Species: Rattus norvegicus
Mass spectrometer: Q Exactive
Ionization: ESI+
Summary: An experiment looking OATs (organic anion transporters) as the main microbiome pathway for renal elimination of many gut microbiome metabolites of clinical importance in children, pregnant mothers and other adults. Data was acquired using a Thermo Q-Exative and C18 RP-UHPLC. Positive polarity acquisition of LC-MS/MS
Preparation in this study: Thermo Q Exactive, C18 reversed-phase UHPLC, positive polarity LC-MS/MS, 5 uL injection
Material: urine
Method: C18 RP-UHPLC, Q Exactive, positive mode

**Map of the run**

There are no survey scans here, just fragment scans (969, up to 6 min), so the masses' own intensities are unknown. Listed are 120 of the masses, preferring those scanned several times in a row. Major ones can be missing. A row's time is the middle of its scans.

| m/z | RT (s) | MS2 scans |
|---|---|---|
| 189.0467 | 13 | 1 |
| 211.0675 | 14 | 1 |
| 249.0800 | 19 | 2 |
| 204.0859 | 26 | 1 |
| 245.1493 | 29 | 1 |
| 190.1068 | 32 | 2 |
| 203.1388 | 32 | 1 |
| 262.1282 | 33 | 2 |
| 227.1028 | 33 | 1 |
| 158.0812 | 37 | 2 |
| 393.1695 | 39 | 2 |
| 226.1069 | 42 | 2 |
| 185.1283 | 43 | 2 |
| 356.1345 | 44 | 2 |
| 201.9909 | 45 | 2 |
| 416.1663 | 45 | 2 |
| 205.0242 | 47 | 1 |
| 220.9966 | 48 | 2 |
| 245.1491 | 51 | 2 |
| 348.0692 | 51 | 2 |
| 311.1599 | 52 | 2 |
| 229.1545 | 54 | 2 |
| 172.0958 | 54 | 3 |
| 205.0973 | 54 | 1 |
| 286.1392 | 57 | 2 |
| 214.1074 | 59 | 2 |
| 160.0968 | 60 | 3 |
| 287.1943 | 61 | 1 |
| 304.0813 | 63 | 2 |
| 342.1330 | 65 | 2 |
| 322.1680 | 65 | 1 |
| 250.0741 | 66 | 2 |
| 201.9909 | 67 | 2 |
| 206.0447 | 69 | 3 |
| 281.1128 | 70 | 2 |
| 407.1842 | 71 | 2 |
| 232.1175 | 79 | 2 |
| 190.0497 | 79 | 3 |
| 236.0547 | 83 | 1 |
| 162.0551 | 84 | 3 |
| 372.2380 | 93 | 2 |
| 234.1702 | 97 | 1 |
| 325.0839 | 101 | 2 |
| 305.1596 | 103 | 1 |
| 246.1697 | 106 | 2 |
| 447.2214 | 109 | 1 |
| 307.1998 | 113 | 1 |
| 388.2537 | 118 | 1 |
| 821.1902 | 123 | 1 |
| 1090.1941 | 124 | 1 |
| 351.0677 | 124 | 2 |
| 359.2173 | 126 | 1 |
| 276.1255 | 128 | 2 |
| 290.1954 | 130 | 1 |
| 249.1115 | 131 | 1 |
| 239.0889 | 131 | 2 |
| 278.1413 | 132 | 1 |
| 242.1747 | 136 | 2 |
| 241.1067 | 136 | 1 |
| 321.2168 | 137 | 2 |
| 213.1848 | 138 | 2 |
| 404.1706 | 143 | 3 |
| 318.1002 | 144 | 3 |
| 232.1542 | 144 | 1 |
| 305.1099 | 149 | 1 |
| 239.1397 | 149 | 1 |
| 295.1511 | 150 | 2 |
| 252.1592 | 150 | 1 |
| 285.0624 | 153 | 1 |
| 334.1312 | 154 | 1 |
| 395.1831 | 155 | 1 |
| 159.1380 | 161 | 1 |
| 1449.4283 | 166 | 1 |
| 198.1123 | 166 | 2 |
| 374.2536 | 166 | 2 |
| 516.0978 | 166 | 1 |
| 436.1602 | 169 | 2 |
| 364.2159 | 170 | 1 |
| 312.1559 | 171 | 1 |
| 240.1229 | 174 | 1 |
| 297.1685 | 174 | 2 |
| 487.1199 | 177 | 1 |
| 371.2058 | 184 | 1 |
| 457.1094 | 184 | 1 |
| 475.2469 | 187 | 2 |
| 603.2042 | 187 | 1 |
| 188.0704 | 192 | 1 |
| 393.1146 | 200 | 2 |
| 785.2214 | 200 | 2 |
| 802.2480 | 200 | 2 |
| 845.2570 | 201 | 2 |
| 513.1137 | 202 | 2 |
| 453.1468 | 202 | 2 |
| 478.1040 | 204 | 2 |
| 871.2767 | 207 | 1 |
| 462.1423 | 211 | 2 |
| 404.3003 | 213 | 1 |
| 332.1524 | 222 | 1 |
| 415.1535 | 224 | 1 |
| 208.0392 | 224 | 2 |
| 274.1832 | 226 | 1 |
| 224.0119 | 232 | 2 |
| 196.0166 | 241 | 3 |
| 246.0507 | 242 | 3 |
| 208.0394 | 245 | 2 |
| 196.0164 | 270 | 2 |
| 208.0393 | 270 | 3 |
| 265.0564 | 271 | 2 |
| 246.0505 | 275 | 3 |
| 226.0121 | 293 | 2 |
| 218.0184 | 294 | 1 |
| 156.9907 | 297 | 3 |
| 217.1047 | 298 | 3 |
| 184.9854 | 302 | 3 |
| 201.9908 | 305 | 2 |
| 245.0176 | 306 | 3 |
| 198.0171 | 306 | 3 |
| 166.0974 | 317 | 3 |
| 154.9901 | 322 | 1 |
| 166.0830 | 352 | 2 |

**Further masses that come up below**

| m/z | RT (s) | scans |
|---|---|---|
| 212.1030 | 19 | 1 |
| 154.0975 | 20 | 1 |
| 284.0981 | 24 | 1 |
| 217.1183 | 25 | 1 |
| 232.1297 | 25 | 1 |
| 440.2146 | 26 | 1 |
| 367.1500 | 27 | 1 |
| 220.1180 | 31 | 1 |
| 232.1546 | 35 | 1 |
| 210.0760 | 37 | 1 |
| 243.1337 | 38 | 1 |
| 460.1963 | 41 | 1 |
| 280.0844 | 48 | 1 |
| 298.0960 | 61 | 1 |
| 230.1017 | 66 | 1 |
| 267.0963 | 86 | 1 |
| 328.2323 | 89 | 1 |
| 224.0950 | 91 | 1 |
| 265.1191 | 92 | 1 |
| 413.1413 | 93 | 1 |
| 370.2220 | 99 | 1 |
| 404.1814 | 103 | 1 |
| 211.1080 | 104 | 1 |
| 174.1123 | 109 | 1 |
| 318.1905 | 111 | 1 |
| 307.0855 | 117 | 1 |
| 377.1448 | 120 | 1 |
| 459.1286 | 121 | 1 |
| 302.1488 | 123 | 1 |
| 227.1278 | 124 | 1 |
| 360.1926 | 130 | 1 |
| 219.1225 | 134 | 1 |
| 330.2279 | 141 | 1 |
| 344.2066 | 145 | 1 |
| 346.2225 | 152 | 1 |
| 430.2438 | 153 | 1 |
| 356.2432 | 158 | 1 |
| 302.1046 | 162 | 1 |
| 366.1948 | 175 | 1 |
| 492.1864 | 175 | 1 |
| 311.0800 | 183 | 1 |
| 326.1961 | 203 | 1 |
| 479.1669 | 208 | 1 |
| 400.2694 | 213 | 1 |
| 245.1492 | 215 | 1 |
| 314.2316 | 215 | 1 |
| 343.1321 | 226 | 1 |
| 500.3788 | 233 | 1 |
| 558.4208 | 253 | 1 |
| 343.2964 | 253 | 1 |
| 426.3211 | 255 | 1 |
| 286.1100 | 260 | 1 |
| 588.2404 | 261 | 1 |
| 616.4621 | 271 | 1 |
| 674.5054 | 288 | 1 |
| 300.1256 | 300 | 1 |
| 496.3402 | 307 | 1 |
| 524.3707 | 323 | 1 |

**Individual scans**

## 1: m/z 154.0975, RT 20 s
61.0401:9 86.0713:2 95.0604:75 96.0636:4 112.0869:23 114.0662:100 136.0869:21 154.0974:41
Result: Tentatively N-Acetylhistamine, CC(=O)NCCc1c[nH]cn1 (C7H11N3O, [M+H]+).
Fragment ions:
- m/z 154.0974 C7H12N3O+ (precursor)
- m/z 136.0869 C7H10N3+ (loss of H2O)
- m/z 114.0662 C4H8N3O+ (loss of C3H4)
- m/z 112.0869 C5H10N3+ (loss of C2H2O)
- m/z 95.0604 C5H7N2+ (loss of C2H5NO)
Possible structures for C7H11N3O [M+H]+ (probability):
- N-Acetylhistamine, CC(=O)NCCc1c[nH]cn1: 0.53
- none of these: 0.47

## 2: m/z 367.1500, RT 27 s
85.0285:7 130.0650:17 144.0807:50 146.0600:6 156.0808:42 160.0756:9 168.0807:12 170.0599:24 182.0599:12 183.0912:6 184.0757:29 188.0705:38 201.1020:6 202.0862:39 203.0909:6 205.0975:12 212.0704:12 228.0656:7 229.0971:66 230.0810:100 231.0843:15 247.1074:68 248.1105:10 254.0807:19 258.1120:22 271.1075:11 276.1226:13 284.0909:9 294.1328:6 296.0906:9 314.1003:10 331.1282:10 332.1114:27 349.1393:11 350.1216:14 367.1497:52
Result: Likely 1-beta-D-Glucopyranosyl-L-tryptophan, NC(Cc1cn(C2OC(CO)C(O)C(O)C2O)c2ccccc12)C(=O)O or a close isomer (C17H22N2O7, [M+H]+).
Fragment ions:
- m/z 367.1497 C17H23N2O7+ (precursor)
- m/z 350.1216 C17H20NO7+ (loss of NH3)
- m/z 349.1393 C17H21N2O6+ (loss of H2O)
- m/z 332.1114 C17H18NO6+ (loss of H2O + NH3)
- m/z 331.1282 C17H19N2O5+ (loss of 2 H2O)
- m/z 296.0906 C17H14NO4+
- m/z 294.1328 C15H20NO5+ (loss of C2H3NO2)
- m/z 284.0909 C16H14NO4+
- m/z 276.1226 C15H18NO4+ (loss of C2H5NO3)
- m/z 271.1075 C15H15N2O3+
- m/z 258.1120 C15H16NO3+
- m/z 254.0807 C15H12NO3+
- m/z 247.1074 C13H15N2O3+
- m/z 230.0810 C13H12NO3+
- m/z 229.0971 C13H13N2O2+
- m/z 205.0975 C11H13N2O2+
- m/z 202.0862 C12H12NO2+
- m/z 201.1020 C12H13N2O+
- m/z 188.0705 C11H10NO2+
- m/z 184.0757 C12H10NO+
- m/z 183.0912 C12H11N2+
- m/z 182.0599 C12H8NO+
- m/z 170.0599 C11H8NO+
- m/z 168.0807 C12H10N+
- m/z 160.0756 C10H10NO+
- m/z 156.0808 C11H10N+
- m/z 146.0600 C9H8NO+
- m/z 144.0807 C10H10N+
- m/z 130.0650 C9H8N+
- m/z 85.0285 C4H5O2+

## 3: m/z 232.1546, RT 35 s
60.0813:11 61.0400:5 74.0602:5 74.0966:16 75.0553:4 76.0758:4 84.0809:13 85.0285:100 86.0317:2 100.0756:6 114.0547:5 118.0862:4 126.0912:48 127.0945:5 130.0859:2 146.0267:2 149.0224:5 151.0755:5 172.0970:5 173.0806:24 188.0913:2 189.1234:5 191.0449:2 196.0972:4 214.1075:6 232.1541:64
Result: acylcarnitine; CAR 4:0; C11H21NO4; [M+H]+. The spectrum gives chain length, not branching or attachment site.
Fragment ions:
- m/z 232.1541 C11H22NO4+ (precursor)
- m/z 173.0806 C8H13O4+ (loss of C3H9N)
- m/z 172.0970 C8H14NO3+ (loss of C3H8O)
- m/z 151.0755 C9H11O2+
- m/z 126.0912 C7H12NO+
- m/z 118.0862 C5H12NO2+
- m/z 114.0547 C5H8NO2+
- m/z 100.0756 C5H10NO+
- m/z 85.0285 C4H5O2+
- m/z 84.0809 C5H10N+
- m/z 74.0966 C4H12N+
- m/z 74.0602 C3H8NO+
- m/z 60.0813 C3H10N+

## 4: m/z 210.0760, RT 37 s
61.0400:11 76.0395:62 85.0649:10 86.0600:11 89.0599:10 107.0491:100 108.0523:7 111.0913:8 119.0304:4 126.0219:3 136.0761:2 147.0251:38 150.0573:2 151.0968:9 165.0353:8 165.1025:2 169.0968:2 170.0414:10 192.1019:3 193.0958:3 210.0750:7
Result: Likely 4-Hydroxyphenylacetylglycine, O=C(O)CNC(=O)Cc1ccc(O)cc1 (C10H11NO4, [M+H]+).
Fragment ions:
- m/z 210.0750 C10H12NO4+ (precursor)
- m/z 107.0491 C7H7O+ hydroxybenzyl
- m/z 89.0599 C4H9O2+
- m/z 86.0600 C4H8NO+
- m/z 85.0649 C5H9O+
- m/z 76.0395 C2H6NO2+
Possible structures for C10H11NO4 [M+H]+ (probability):
- 4-Hydroxyphenylacetylglycine, O=C(O)CNC(=O)Cc1ccc(O)cc1: 0.80
- none of these: 0.20

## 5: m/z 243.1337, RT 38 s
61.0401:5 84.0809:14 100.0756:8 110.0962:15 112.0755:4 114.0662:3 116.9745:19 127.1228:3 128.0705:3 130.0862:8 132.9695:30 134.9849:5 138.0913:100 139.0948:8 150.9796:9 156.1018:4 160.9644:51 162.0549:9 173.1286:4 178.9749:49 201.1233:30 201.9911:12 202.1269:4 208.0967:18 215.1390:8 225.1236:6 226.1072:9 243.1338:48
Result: Tentatively Naepl, CC(=O)NC(CCCCNC=CC=O)C(=O)O (C11H18N2O4, [M+H]+).
Fragment ions:
- m/z 243.1338 C11H19N2O4+ (precursor)
- m/z 226.1072 C11H16NO4+ (loss of NH3)
- m/z 225.1236 C11H17N2O3+ (loss of H2O)
- m/z 215.1390 C10H19N2O3+ (loss of CO)
- m/z 208.0967 C11H14NO3+ (loss of H2O + NH3)
- m/z 201.1233 C9H17N2O3+ (loss of C2H2O)
- m/z 162.0549 C9H8NO2+
- m/z 156.1018 C8H14NO2+ (loss of C3H5NO2)
- m/z 138.0913 C8H12NO+
- m/z 130.0862 C6H12NO2+
- m/z 112.0755 C6H10NO+
- m/z 110.0962 C7H12N+
- m/z 100.0756 C5H10NO+
- m/z 84.0809 C5H10N+
Possible structures for C11H18N2O4 [M+H]+ (probability):
- Naepl, CC(=O)NC(CCCCNC=CC=O)C(=O)O: 0.51
- none of these: 0.49

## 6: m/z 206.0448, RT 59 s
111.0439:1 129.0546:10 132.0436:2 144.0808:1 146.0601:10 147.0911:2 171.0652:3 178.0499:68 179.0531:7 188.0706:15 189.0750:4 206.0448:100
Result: Likely xanthurenic acid, O=C(O)c1cc(O)c2cccc(O)c2n1 (C10H7NO4, [M+H]+). Likely class: Quinolines and derivatives.
Fragment ions:
- m/z 206.0448 C10H8NO4+ (precursor)
- m/z 178.0499 C9H8NO3+ (loss of CO)
Possible structures for C10H7NO4 [M+H]+ (probability):
- xanthurenic acid, O=C(O)c1cc(O)c2cccc(O)c2n1: 0.74
- none of these: 0.26

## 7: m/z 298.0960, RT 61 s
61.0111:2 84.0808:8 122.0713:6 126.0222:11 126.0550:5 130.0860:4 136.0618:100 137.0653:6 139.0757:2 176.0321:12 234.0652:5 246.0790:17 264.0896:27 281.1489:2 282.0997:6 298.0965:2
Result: Likely 5'-methylthioadenosine, CSCC1OC(n2cnc3c(N)ncnc32)C(O)C1O (C11H15N5O3S, [M+H]+). Likely class: 5'-deoxyribonucleosides.
Fragment ions:
- m/z 298.0965 C11H16N5O3S+ (precursor)
- m/z 246.0790 C8H14N4O3S+•
- m/z 234.0652 C6H12N5O3S+ (loss of C5H4)
- m/z 176.0321 C7H4N4O2+•
- m/z 136.0618 C5H6N5+ protonated adenine
- m/z 126.0550 C6H8NO2+
- m/z 126.0222 C2H8NO3S+
- m/z 122.0713 C6H8N3+
- m/z 84.0808 C5H10N+
Possible structures for C11H15N5O3S [M+H]+ (probability):
- 5'-methylthioadenosine, CSCC1OC(n2cnc3c(N)ncnc32)C(O)C1O: 0.82
- none of these: 0.18

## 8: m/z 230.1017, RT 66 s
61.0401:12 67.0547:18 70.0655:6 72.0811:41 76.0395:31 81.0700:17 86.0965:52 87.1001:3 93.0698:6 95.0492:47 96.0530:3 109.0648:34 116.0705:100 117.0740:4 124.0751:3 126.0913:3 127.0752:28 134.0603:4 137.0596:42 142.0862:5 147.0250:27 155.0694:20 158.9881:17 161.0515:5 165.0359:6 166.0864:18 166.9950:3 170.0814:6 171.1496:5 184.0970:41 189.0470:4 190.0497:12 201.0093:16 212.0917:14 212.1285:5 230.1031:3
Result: A weak lead: FA 8:2;O2 amide of glycine, C10H15NO5, [M+H]+.
Fragment ions:
- m/z 230.1031 C10H16NO5+ (precursor)
- m/z 212.0917 C10H14NO4+ (loss of H2O)
- m/z 184.0970 C9H14NO3+ (loss of CH2O2)
- m/z 170.0814 C8H12NO3+ (loss of C2H4O2)
- m/z 166.0864 C9H12NO2+ (loss of CH2O2 + H2O)
- m/z 155.0694 C8H11O3+ (loss of C2H5NO2)
- m/z 142.0862 C7H12NO2+ (loss of C3H4O3)
- m/z 137.0596 C8H9O2+ (loss of C2H7NO3)
- m/z 127.0752 C7H11O2+
- m/z 116.0705 C5H10NO2+
- m/z 109.0648 C7H9O+
- m/z 95.0492 C6H7O+
- m/z 93.0698 C7H9+
- m/z 86.0965 C5H12N+
- m/z 81.0700 C6H9+
- m/z 76.0395 C2H6NO2+
- m/z 72.0811 C4H10N+
- m/z 70.0655 C4H8N+
- m/z 67.0547 C5H7+

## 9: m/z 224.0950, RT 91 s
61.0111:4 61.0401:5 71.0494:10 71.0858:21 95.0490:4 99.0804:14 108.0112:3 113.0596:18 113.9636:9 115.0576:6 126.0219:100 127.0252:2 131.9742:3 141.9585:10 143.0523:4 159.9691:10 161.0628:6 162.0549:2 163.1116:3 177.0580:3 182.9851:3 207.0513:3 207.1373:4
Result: Likely hexanoyltaurine, CCCCCC(=O)NCCS(=O)(=O)O or a close isomer (C8H17NO4S, [M+H]+). Likely class: Fatty Acyls.
Fragment ions:
- m/z 161.0628 C7H13O2S+ (loss of CH5NO2)
- m/z 143.0523 C7H11OS+
- m/z 126.0219 C2H8NO3S+ (loss of C6H10O)
- m/z 115.0576 C6H11S+
- m/z 113.0596 C6H9O2+
- m/z 99.0804 C6H11O+
- m/z 71.0858 C5H11+
- m/z 71.0494 C4H7O+
- m/z 61.0111 C2H5S+
Possible structures for C8H17NO4S [M+H]+ (probability):
- hexanoyltaurine, CCCCCC(=O)NCCS(=O)(=O)O: 0.11
- none of these: 0.89

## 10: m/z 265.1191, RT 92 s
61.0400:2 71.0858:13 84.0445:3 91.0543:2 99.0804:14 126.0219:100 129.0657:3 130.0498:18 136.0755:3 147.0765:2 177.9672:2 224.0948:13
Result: Tentatively Phenylacetylglutamine, NC(=O)CCC(NC(=O)Cc1ccccc1)C(=O)O or a related isomer (C13H16N2O4, [M+H]+).
Fragment ions:
- m/z 130.0498 C5H8NO3+
- m/z 99.0804 C6H11O+
- m/z 71.0858 C5H11+
Possible structures for C13H16N2O4 [M+H]+ (probability):
- Phenylacetylglutamine, NC(=O)CCC(NC(=O)Cc1ccccc1)C(=O)O: 0.21
- none of these: 0.79

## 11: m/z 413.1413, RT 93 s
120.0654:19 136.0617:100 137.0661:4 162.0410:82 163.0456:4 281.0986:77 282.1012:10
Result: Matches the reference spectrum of N6-Threonylcarbamoyladenosine. Formula C15H20N6O8, ion [M+H]+, structure CC(O)C(NC(=O)Nc1ncnc2c1ncn2C1OC(CO)C(O)C1O)C(=O)O. Class: Nucleosides, nucleotides, and analogues > Purine nucleosides.
Fragment ions:
- m/z 281.0986 C10H13N6O4+ (*n1cnc2c(NC(=O)NC(C(=O)O)C(C)O)ncnc21)
- m/z 162.0410 C6H4N5O+
- m/z 136.0617 C5H6N5+ protonated adenine
- m/z 120.0654 C4H10NO3+ (*NC(C(=O)O)C(C)O)

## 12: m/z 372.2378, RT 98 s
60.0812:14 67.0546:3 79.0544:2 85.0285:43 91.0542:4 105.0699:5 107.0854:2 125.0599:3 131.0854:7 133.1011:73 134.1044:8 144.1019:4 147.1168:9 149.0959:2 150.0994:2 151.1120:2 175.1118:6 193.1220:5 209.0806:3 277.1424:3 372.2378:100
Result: acylcarnitine; CAR 12:2;O2; C19H33NO6; [M+H]+.
Fragment ions:
- m/z 372.2378 C19H34NO6+ (precursor)
- m/z 277.1424 C16H21O4+
- m/z 193.1220 C12H17O2+
- m/z 175.1118 C12H15O+
- m/z 147.1168 C11H15+
- m/z 144.1019 C7H14NO2+
- m/z 133.1011 C10H13+
- m/z 131.0854 C10H11+
- m/z 125.0599 C7H9O2+
- m/z 105.0699 C8H9+
- m/z 91.0542 C7H7+
- m/z 85.0285 C4H5O2+
- m/z 67.0546 C5H7+
- m/z 60.0812 C3H10N+

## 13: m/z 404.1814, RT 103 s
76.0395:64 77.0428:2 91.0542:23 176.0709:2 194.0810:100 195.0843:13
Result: Likely Phenylacetylglycine, O=C(O)CNC(=O)Cc1ccccc1 (C10H11NO3, [2M+NH4]+). Likely class: Carboxylic acids and derivatives. This ion alone may not settle the call.
Fragment ions:
- m/z 194.0810 C10H12NO3+
- m/z 91.0542 C7H7+ benzyl/tropylium
- m/z 76.0395 C2H6NO2+

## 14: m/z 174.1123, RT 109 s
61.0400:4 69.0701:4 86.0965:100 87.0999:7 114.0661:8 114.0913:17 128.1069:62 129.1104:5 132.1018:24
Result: [M+H]+ of N-acetyl-l-leucine (C8H15NO3); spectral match. C(CC(C)C)(NC(C)=O)C(=O)O The isomer N-Acetyl-D-allo-isoleucine (CCC(C)C(NC(C)=O)C(=O)O) fits about as well.
Fragment ions:
- m/z 132.1018 C6H14NO2+ (loss of C2H2O)
- m/z 128.1069 C7H14NO+ (loss of CH2O2)
- m/z 86.0965 C5H12N+ (loss of C3H4O3)

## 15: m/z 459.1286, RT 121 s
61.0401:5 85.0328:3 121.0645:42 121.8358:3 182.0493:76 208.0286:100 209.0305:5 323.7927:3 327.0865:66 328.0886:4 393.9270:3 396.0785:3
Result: Likely CSc1nc(NC(=O)NC(C(=O)O)C(C)O)c2ncn(C3OC(CO)C(O)C3O)c2n1 (C16H22N6O8S, [M+H]+).
Fragment ions:
- m/z 327.0865 C11H15N6O4S+ (*n1cnc2c(NC(=O)NC(C(=O)O)C(C)O)nc(SC)nc21)
- m/z 182.0493 C6H8N5S+
- m/z 121.0645 C8H9O+
Possible structures for C16H22N6O8S [M+H]+ (probability):
- CSc1nc(NC(=O)NC(C(=O)O)C(C)O)c2ncn(C3OC(CO)C(O)C3O)c2n1: 0.73
- none of these: 0.27

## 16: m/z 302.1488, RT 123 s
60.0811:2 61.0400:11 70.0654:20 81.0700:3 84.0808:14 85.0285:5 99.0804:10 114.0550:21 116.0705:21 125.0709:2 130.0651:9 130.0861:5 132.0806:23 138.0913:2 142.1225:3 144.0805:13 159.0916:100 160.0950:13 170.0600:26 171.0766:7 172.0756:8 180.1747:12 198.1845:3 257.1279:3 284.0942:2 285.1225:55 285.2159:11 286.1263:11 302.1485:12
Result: [M+H]+ of C16H19N3O3: trp-pro, NC(Cc1c[nH]c2ccccc12)C(=O)N1CCCC1C(=O)O, or an isomer much like it. Likely class: Carboxylic acids and derivatives.
Fragment ions:
- m/z 302.1485 C16H20N3O3+ (precursor)
- m/z 285.1225 C16H17N2O3+ (loss of NH3)
- m/z 172.0756 C11H10NO+
- m/z 171.0766 C7H11N2O3+
- m/z 170.0600 C11H8NO+
- m/z 159.0916 C10H11N2+
- m/z 144.0805 C10H10N+
- m/z 132.0806 C9H10N+
- m/z 130.0861 C6H12NO2+
- m/z 130.0651 C9H8N+
- m/z 116.0705 C5H10NO2+
- m/z 114.0550 C5H8NO2+
- m/z 99.0804 C6H11O+
- m/z 85.0285 C4H5O2+
- m/z 84.0808 C5H10N+
- m/z 70.0654 C4H8N+

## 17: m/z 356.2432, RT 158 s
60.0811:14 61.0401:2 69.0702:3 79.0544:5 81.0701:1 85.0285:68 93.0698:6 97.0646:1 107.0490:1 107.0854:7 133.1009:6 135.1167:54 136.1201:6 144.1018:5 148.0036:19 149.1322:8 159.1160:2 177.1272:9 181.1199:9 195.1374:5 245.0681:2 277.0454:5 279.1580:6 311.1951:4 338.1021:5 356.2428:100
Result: [M+H]+ of CAR 12:2;O, C19H33NO5 (rule-based lipid annotation).
Fragment ions:
- m/z 356.2428 C19H34NO5+ (precursor)
- m/z 279.1580 C16H23O4+
- m/z 195.1374 C12H19O2+
- m/z 177.1272 C12H17O+
- m/z 149.1322 C11H17+
- m/z 144.1018 C7H14NO2+
- m/z 135.1167 C10H15+
- m/z 133.1009 C10H13+
- m/z 107.0854 C8H11+
- m/z 93.0698 C7H9+
- m/z 85.0285 C4H5O2+
- m/z 79.0544 C6H7+
- m/z 60.0811 C3H10N+

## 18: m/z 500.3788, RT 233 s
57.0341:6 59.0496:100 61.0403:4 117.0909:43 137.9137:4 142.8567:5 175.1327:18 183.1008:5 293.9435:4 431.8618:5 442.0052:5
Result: Likely PPG (8), CC(O)COC(C)COC(C)COC(C)COC(C)COC(C)COC(C)COC(C)CO (C24H50O9, [M+NH4]+). Likely class: Organooxygen compounds.
Fragment ions:
- m/z 183.1008 C10H15O3+
- m/z 175.1327 C9H19O3+
- m/z 117.0909 C6H13O2+
- m/z 59.0496 C3H7O+
- m/z 57.0341 C3H5O+
Possible structures for C24H50O9 [M+NH4]+ (probability):
- PPG (8), CC(O)COC(C)COC(C)COC(C)COC(C)COC(C)COC(C)COC(C)CO: 0.71
- CC(O)COC(C)COC(C)COC(C)COCC(C)OCC(C)OCC(C)OCC(C)O: 0.06
- none of these: 0.23

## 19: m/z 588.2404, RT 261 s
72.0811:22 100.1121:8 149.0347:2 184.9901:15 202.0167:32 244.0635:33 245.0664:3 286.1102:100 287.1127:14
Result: [2M+NH4]+ of C13H19NO4S: probenecid, CCCN(CCC)S(=O)(=O)c1ccc(C(=O)O)cc1. Likely class: Benzene and substituted derivatives. This ion alone may not settle the call.
Fragment ions:
- m/z 286.1102 C13H20NO4S+
- m/z 244.0635 C10H14NO4S+ (*N(CCC)S(=O)(=O)c1ccc(C(=O)O)cc1)
- m/z 202.0167 C7H8NO4S+
- m/z 184.9901 C7H5O4S+ (*S(=O)(=O)c1ccc(C(=O)O)cc1)
- m/z 100.1121 C6H14N+ (*N(CCC)CCC)
- m/z 72.0811 C4H10N+

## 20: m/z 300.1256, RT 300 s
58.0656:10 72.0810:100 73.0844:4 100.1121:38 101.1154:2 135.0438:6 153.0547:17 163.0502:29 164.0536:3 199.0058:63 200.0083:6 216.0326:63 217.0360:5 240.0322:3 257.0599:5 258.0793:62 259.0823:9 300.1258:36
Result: Tentatively methyl 4-(dipropylsulfamoyl)benzoate, CCCN(CCC)S(=O)(=O)c1ccc(C(=O)OC)cc1 (C14H21NO4S, [M+H]+). Likely class: Benzene and substituted derivatives.
Fragment ions:
- m/z 300.1258 C14H22NO4S+ (precursor)
- m/z 258.0793 C11H16NO4S+ (loss of C3H6)
- m/z 216.0326 C8H10NO4S+ (loss of C6H12)
- m/z 199.0058 C8H7O4S+
- m/z 153.0547 C8H9O3+
- m/z 135.0438 C8H7O2+
- m/z 100.1121 C6H14N+
- m/z 72.0810 C4H10N+
- m/z 58.0656 C3H8N+
Possible structures for C14H21NO4S [M+H]+ (probability):
- methyl 4-(dipropylsulfamoyl)benzoate, CCCN(CCC)S(=O)(=O)c1ccc(C(=O)OC)cc1: 0.67
- none of these: 0.33

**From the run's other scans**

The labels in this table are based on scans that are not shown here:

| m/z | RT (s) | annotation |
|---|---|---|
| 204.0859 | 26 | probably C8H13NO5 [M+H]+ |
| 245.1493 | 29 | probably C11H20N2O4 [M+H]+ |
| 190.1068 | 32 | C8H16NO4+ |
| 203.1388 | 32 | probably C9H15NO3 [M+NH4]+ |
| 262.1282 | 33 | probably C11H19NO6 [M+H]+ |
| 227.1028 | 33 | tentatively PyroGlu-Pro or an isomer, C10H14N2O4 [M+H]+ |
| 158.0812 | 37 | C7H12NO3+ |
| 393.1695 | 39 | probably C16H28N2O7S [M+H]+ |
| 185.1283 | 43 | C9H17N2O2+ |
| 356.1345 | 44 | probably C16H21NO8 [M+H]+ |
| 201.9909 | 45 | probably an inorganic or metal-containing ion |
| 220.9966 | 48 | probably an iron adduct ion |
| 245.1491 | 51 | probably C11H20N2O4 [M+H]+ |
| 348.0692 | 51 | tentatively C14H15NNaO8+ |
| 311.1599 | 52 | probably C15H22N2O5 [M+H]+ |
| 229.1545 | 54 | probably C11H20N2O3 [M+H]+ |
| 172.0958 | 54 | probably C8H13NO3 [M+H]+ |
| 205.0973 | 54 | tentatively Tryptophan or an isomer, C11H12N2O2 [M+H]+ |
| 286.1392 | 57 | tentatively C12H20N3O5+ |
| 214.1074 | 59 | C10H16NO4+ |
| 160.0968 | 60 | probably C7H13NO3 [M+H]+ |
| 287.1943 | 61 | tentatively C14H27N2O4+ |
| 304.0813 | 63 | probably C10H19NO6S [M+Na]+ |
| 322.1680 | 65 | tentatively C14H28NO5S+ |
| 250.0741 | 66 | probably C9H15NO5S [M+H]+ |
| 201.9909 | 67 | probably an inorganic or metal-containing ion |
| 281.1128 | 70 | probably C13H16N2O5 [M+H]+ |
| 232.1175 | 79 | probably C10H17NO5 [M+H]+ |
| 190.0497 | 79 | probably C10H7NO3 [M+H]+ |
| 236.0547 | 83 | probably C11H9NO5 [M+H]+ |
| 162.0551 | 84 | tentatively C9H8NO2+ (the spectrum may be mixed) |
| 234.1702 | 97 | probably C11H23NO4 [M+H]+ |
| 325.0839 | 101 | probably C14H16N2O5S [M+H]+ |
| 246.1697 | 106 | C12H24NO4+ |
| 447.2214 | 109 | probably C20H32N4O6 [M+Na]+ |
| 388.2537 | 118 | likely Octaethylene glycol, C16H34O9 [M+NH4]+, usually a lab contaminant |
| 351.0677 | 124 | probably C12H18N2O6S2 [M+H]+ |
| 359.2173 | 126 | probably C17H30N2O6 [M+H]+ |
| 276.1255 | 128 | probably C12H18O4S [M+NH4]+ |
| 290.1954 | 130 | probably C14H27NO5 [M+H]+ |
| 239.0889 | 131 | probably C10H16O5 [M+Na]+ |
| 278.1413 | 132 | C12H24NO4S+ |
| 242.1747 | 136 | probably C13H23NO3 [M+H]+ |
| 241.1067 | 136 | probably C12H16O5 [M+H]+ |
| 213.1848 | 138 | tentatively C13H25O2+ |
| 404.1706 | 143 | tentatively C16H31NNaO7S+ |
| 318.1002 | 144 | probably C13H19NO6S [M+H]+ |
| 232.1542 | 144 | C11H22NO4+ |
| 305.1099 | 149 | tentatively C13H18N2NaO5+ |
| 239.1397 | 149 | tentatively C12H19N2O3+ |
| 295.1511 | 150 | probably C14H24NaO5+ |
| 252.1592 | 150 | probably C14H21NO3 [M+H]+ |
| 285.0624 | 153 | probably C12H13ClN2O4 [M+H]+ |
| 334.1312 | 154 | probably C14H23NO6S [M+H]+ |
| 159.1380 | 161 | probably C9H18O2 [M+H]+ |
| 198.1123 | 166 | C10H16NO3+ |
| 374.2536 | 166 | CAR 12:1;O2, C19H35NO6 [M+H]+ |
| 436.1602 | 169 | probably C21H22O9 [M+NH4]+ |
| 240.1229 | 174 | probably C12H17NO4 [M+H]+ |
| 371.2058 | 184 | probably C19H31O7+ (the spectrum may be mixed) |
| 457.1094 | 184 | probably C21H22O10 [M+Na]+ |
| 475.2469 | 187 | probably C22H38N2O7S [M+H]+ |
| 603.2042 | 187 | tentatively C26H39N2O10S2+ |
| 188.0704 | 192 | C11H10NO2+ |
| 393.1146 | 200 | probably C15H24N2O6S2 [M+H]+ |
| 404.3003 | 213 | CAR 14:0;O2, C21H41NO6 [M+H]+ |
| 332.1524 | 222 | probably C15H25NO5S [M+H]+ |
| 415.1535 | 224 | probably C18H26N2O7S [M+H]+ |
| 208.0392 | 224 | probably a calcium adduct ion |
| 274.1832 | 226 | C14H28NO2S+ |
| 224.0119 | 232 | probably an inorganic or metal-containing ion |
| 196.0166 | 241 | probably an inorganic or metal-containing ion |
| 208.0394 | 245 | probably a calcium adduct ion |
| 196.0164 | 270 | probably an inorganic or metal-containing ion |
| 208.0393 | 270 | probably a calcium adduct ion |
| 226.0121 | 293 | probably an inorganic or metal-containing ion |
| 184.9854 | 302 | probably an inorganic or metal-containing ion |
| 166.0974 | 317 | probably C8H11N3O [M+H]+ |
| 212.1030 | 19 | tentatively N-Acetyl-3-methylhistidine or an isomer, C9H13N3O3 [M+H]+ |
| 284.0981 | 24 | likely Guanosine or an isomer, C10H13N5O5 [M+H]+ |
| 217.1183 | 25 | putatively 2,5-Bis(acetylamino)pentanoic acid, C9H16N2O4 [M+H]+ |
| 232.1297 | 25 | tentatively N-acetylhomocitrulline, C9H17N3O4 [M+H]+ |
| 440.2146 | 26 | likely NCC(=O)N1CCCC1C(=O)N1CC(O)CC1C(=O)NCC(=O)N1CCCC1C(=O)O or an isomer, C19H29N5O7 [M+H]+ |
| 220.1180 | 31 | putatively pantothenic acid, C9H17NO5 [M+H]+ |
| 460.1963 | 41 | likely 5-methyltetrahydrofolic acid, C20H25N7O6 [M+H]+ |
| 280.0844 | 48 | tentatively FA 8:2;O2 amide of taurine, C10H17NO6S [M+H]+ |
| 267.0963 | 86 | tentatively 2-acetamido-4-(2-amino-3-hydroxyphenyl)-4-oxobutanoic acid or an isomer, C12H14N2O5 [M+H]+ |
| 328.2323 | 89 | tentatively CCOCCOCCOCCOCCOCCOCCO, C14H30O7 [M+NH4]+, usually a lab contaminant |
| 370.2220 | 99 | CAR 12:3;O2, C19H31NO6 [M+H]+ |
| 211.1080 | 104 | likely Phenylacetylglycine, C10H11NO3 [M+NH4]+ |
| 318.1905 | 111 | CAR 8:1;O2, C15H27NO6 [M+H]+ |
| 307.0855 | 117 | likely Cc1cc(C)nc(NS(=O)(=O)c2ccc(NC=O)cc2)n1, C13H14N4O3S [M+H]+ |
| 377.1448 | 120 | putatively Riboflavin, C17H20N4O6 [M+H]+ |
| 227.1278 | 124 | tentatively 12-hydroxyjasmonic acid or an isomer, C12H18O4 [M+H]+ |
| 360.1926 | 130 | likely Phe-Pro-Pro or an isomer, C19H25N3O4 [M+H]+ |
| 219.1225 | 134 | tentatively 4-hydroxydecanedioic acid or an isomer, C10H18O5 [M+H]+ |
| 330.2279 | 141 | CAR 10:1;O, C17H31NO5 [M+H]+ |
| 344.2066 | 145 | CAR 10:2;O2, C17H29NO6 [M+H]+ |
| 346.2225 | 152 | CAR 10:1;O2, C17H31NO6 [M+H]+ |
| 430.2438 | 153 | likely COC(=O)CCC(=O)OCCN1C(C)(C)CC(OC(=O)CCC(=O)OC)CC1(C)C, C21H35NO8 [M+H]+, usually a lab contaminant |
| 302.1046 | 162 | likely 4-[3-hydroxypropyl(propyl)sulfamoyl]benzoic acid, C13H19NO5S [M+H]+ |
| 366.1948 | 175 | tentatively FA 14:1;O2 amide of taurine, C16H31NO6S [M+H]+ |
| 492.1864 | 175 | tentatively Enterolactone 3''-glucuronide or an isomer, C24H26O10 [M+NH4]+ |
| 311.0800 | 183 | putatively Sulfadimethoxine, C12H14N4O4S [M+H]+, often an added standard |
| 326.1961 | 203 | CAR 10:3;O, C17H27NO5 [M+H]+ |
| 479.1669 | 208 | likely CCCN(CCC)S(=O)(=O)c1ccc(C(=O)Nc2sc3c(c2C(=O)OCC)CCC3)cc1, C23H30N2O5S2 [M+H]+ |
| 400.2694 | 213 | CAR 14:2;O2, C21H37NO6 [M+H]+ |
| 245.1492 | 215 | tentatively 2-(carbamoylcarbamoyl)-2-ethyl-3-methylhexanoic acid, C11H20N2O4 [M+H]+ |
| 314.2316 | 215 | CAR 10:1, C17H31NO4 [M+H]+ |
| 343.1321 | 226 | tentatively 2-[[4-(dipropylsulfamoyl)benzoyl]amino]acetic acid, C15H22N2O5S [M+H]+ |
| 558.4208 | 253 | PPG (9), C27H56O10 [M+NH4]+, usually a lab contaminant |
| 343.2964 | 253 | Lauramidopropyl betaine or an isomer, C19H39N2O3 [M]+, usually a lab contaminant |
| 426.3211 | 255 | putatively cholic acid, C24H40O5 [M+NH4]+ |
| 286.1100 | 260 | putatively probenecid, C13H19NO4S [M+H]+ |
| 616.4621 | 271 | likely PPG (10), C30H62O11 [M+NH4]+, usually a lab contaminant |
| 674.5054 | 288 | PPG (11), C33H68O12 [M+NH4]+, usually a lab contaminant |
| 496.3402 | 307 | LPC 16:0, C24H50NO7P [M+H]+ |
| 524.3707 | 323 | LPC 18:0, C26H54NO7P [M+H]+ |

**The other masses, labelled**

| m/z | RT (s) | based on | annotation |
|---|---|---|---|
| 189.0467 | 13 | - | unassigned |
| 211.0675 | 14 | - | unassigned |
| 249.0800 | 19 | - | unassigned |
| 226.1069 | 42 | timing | probably [M+H-NH3]+ of the molecule that gives 243.1337 (tentatively Naepl) |
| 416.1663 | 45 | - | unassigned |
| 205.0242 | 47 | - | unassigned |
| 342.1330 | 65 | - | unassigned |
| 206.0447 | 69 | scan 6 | likely xanthurenic acid, C10H7NO4 [M+H]+ |
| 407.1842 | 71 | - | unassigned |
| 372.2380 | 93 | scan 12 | CAR 12:2;O2, C19H33NO6 [M+H]+ |
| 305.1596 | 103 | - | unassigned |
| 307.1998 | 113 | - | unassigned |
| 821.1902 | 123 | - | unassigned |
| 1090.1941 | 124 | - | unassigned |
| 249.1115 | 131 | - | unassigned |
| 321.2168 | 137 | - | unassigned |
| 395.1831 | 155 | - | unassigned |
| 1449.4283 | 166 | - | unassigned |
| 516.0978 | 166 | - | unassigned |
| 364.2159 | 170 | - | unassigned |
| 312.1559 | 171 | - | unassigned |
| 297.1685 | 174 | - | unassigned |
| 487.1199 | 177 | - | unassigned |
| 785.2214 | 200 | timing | probably [2M+H]+ of the molecule that gives 393.1146 (C15H24N2O6S2) |
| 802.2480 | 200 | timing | probably [2M+NH4]+ of the molecule that gives 393.1146 (C15H24N2O6S2) |
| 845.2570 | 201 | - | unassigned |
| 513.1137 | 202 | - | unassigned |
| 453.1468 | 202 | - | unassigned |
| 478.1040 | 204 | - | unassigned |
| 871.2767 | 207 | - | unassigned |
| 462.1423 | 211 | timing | probably [M+H-NH3]+ of the molecule that gives 479.1669 (C23H30N2O5S2) |
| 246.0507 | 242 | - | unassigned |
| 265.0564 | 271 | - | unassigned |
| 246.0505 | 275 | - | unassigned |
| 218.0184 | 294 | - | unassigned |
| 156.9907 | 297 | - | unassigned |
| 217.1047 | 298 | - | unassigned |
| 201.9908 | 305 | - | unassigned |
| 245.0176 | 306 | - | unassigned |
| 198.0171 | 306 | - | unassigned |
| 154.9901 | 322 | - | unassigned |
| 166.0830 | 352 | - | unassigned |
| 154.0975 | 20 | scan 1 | tentatively N-Acetylhistamine, C7H11N3O [M+H]+ |
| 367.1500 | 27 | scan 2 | likely 1-beta-D-Glucopyranosyl-L-tryptophan or an isomer, C17H22N2O7 [M+H]+ |
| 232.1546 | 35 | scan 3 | CAR 4:0, C11H21NO4 [M+H]+ |
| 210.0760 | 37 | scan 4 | likely 4-Hydroxyphenylacetylglycine, C10H11NO4 [M+H]+ |
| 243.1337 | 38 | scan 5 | tentatively Naepl, C11H18N2O4 [M+H]+ |
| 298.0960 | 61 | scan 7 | likely 5'-methylthioadenosine, C11H15N5O3S [M+H]+ |
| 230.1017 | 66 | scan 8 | tentatively FA 8:2;O2 amide of glycine, C10H15NO5 [M+H]+ |
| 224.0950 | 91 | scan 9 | likely hexanoyltaurine or an isomer, C8H17NO4S [M+H]+ |
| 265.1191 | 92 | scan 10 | tentatively Phenylacetylglutamine or an isomer, C13H16N2O4 [M+H]+ |
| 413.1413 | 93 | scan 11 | putatively N6-Threonylcarbamoyladenosine, C15H20N6O8 [M+H]+ |
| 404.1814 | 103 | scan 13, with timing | probably [2M+NH4]+ of the molecule that gives 211.1080 (likely Phenylacetylglycine) |
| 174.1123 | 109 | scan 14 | putatively N-acetyl-l-leucine or an isomer, C8H15NO3 [M+H]+ |
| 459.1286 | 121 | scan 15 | likely CSc1nc(NC(=O)NC(C(=O)O)C(C)O)c2ncn(C3OC(CO)C(O)C3O)c2n1, C16H22N6O8S [M+H]+ |
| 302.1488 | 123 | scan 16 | trp-pro or an isomer, C16H19N3O3 [M+H]+ |
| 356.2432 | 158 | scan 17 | CAR 12:2;O, C19H33NO5 [M+H]+ |
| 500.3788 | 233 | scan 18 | likely PPG (8), C24H50O9 [M+NH4]+, usually a lab contaminant |
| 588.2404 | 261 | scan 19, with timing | probably [2M+NH4]+ of the molecule that gives 286.1100 (putatively probenecid) |
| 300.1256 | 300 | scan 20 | tentatively methyl 4-(dipropylsulfamoyl)benzoate, C14H21NO4S [M+H]+ |

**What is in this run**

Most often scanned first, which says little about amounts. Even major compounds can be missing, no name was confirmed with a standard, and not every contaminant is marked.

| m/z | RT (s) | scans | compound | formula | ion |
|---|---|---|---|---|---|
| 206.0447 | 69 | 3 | likely xanthurenic acid | C10H7NO4 | [M+H]+ |
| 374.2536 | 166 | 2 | CAR 12:1;O2 | C19H35NO6 | [M+H]+ |
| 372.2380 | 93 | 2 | CAR 12:2;O2 | C19H33NO6 | [M+H]+ |
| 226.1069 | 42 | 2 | tentatively Naepl | C11H18N2O4 | probably [M+H-NH3]+ |
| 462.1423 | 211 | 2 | likely CCCN(CCC)S(=O)(=O)c1ccc(C(=O)Nc2sc3c(c2C(=O)OCC)CCC3)cc1 | C23H30N2O5S2 | probably [M+H-NH3]+ |
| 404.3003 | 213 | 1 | CAR 14:0;O2 | C21H41NO6 | [M+H]+ |
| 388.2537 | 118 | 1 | likely Octaethylene glycol, usually a lab contaminant | C16H34O9 | [M+NH4]+ |
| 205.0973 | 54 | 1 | tentatively Tryptophan or an isomer | C11H12N2O2 | [M+H]+ |
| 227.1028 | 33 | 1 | tentatively PyroGlu-Pro or an isomer | C10H14N2O4 | [M+H]+ |
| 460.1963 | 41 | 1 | likely 5-methyltetrahydrofolic acid | C20H25N7O6 | [M+H]+ |
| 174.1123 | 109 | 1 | putatively N-acetyl-l-leucine or an isomer | C8H15NO3 | [M+H]+ |
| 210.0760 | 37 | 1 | likely 4-Hydroxyphenylacetylglycine | C10H11NO4 | [M+H]+ |
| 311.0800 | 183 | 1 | putatively Sulfadimethoxine, often an added standard | C12H14N4O4S | [M+H]+ |
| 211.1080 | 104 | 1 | likely Phenylacetylglycine | C10H11NO3 | [M+NH4]+ |
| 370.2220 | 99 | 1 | CAR 12:3;O2 | C19H31NO6 | [M+H]+ |
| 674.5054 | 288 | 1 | PPG (11), usually a lab contaminant | C33H68O12 | [M+NH4]+ |
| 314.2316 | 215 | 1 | CAR 10:1 | C17H31NO4 | [M+H]+ |
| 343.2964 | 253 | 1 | Lauramidopropyl betaine or an isomer, usually a lab contaminant | C19H39N2O3 | [M]+ |
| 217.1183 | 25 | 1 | putatively 2,5-Bis(acetylamino)pentanoic acid | C9H16N2O4 | [M+H]+ |
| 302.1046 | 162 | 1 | likely 4-[3-hydroxypropyl(propyl)sulfamoyl]benzoic acid | C13H19NO5S | [M+H]+ |
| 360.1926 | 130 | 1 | likely Phe-Pro-Pro or an isomer | C19H25N3O4 | [M+H]+ |
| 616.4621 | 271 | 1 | likely PPG (10), usually a lab contaminant | C30H62O11 | [M+NH4]+ |
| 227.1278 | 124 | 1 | tentatively 12-hydroxyjasmonic acid or an isomer | C12H18O4 | [M+H]+ |
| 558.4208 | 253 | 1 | PPG (9), usually a lab contaminant | C27H56O10 | [M+NH4]+ |
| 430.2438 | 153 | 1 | likely COC(=O)CCC(=O)OCCN1C(C)(C)CC(OC(=O)CCC(=O)OC)CC1(C)C, usually a lab contaminant | C21H35NO8 | [M+H]+ |
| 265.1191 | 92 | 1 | tentatively Phenylacetylglutamine or an isomer | C13H16N2O4 | [M+H]+ |
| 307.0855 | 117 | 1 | likely Cc1cc(C)nc(NS(=O)(=O)c2ccc(NC=O)cc2)n1 | C13H14N4O3S | [M+H]+ |
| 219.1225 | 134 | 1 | tentatively 4-hydroxydecanedioic acid or an isomer | C10H18O5 | [M+H]+ |
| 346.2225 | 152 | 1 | CAR 10:1;O2 | C17H31NO6 | [M+H]+ |
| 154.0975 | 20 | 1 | tentatively N-Acetylhistamine | C7H11N3O | [M+H]+ |
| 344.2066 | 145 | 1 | CAR 10:2;O2 | C17H29NO6 | [M+H]+ |
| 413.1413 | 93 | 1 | putatively N6-Threonylcarbamoyladenosine | C15H20N6O8 | [M+H]+ |
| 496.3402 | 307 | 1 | LPC 16:0 | C24H50NO7P | [M+H]+ |
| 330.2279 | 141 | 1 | CAR 10:1;O | C17H31NO5 | [M+H]+ |
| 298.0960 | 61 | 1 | likely 5'-methylthioadenosine | C11H15N5O3S | [M+H]+ |
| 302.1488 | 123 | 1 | trp-pro or an isomer | C16H19N3O3 | [M+H]+ |
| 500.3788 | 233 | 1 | likely PPG (8), usually a lab contaminant | C24H50O9 | [M+NH4]+ |
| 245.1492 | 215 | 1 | tentatively 2-(carbamoylcarbamoyl)-2-ethyl-3-methylhexanoic acid | C11H20N2O4 | [M+H]+ |
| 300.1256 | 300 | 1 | tentatively methyl 4-(dipropylsulfamoyl)benzoate | C14H21NO4S | [M+H]+ |
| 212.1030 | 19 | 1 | tentatively N-Acetyl-3-methylhistidine or an isomer | C9H13N3O3 | [M+H]+ |
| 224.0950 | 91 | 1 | likely hexanoyltaurine or an isomer | C8H17NO4S | [M+H]+ |
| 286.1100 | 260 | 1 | putatively probenecid | C13H19NO4S | [M+H]+ |
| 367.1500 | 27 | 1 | likely 1-beta-D-Glucopyranosyl-L-tryptophan or an isomer | C17H22N2O7 | [M+H]+ |
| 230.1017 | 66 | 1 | tentatively FA 8:2;O2 amide of glycine | C10H15NO5 | [M+H]+ |
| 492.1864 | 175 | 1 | tentatively Enterolactone 3''-glucuronide or an isomer | C24H26O10 | [M+NH4]+ |
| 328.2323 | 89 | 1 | tentatively CCOCCOCCOCCOCCOCCOCCO, usually a lab contaminant | C14H30O7 | [M+NH4]+ |
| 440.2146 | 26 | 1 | likely NCC(=O)N1CCCC1C(=O)N1CC(O)CC1C(=O)NCC(=O)N1CCCC1C(=O)O or an isomer | C19H29N5O7 | [M+H]+ |
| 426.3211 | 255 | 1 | putatively cholic acid | C24H40O5 | [M+NH4]+ |
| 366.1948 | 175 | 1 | tentatively FA 14:1;O2 amide of taurine | C16H31NO6S | [M+H]+ |
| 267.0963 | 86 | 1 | tentatively 2-acetamido-4-(2-amino-3-hydroxyphenyl)-4-oxobutanoic acid or an isomer | C12H14N2O5 | [M+H]+ |
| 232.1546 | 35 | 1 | CAR 4:0 | C11H21NO4 | [M+H]+ |
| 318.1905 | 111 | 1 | CAR 8:1;O2 | C15H27NO6 | [M+H]+ |
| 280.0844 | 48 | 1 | tentatively FA 8:2;O2 amide of taurine | C10H17NO6S | [M+H]+ |
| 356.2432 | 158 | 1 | CAR 12:2;O | C19H33NO5 | [M+H]+ |
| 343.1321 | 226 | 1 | tentatively 2-[[4-(dipropylsulfamoyl)benzoyl]amino]acetic acid | C15H22N2O5S | [M+H]+ |
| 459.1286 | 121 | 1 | likely CSc1nc(NC(=O)NC(C(=O)O)C(C)O)c2ncn(C3OC(CO)C(O)C3O)c2n1 | C16H22N6O8S | [M+H]+ |
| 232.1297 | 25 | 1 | tentatively N-acetylhomocitrulline | C9H17N3O4 | [M+H]+ |
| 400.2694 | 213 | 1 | CAR 14:2;O2 | C21H37NO6 | [M+H]+ |
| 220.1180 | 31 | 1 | putatively pantothenic acid | C9H17NO5 | [M+H]+ |
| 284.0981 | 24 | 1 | likely Guanosine or an isomer | C10H13N5O5 | [M+H]+ |
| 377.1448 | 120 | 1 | putatively Riboflavin | C17H20N4O6 | [M+H]+ |
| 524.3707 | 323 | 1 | LPC 18:0 | C26H54NO7P | [M+H]+ |
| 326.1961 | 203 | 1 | CAR 10:3;O | C17H27NO5 | [M+H]+ |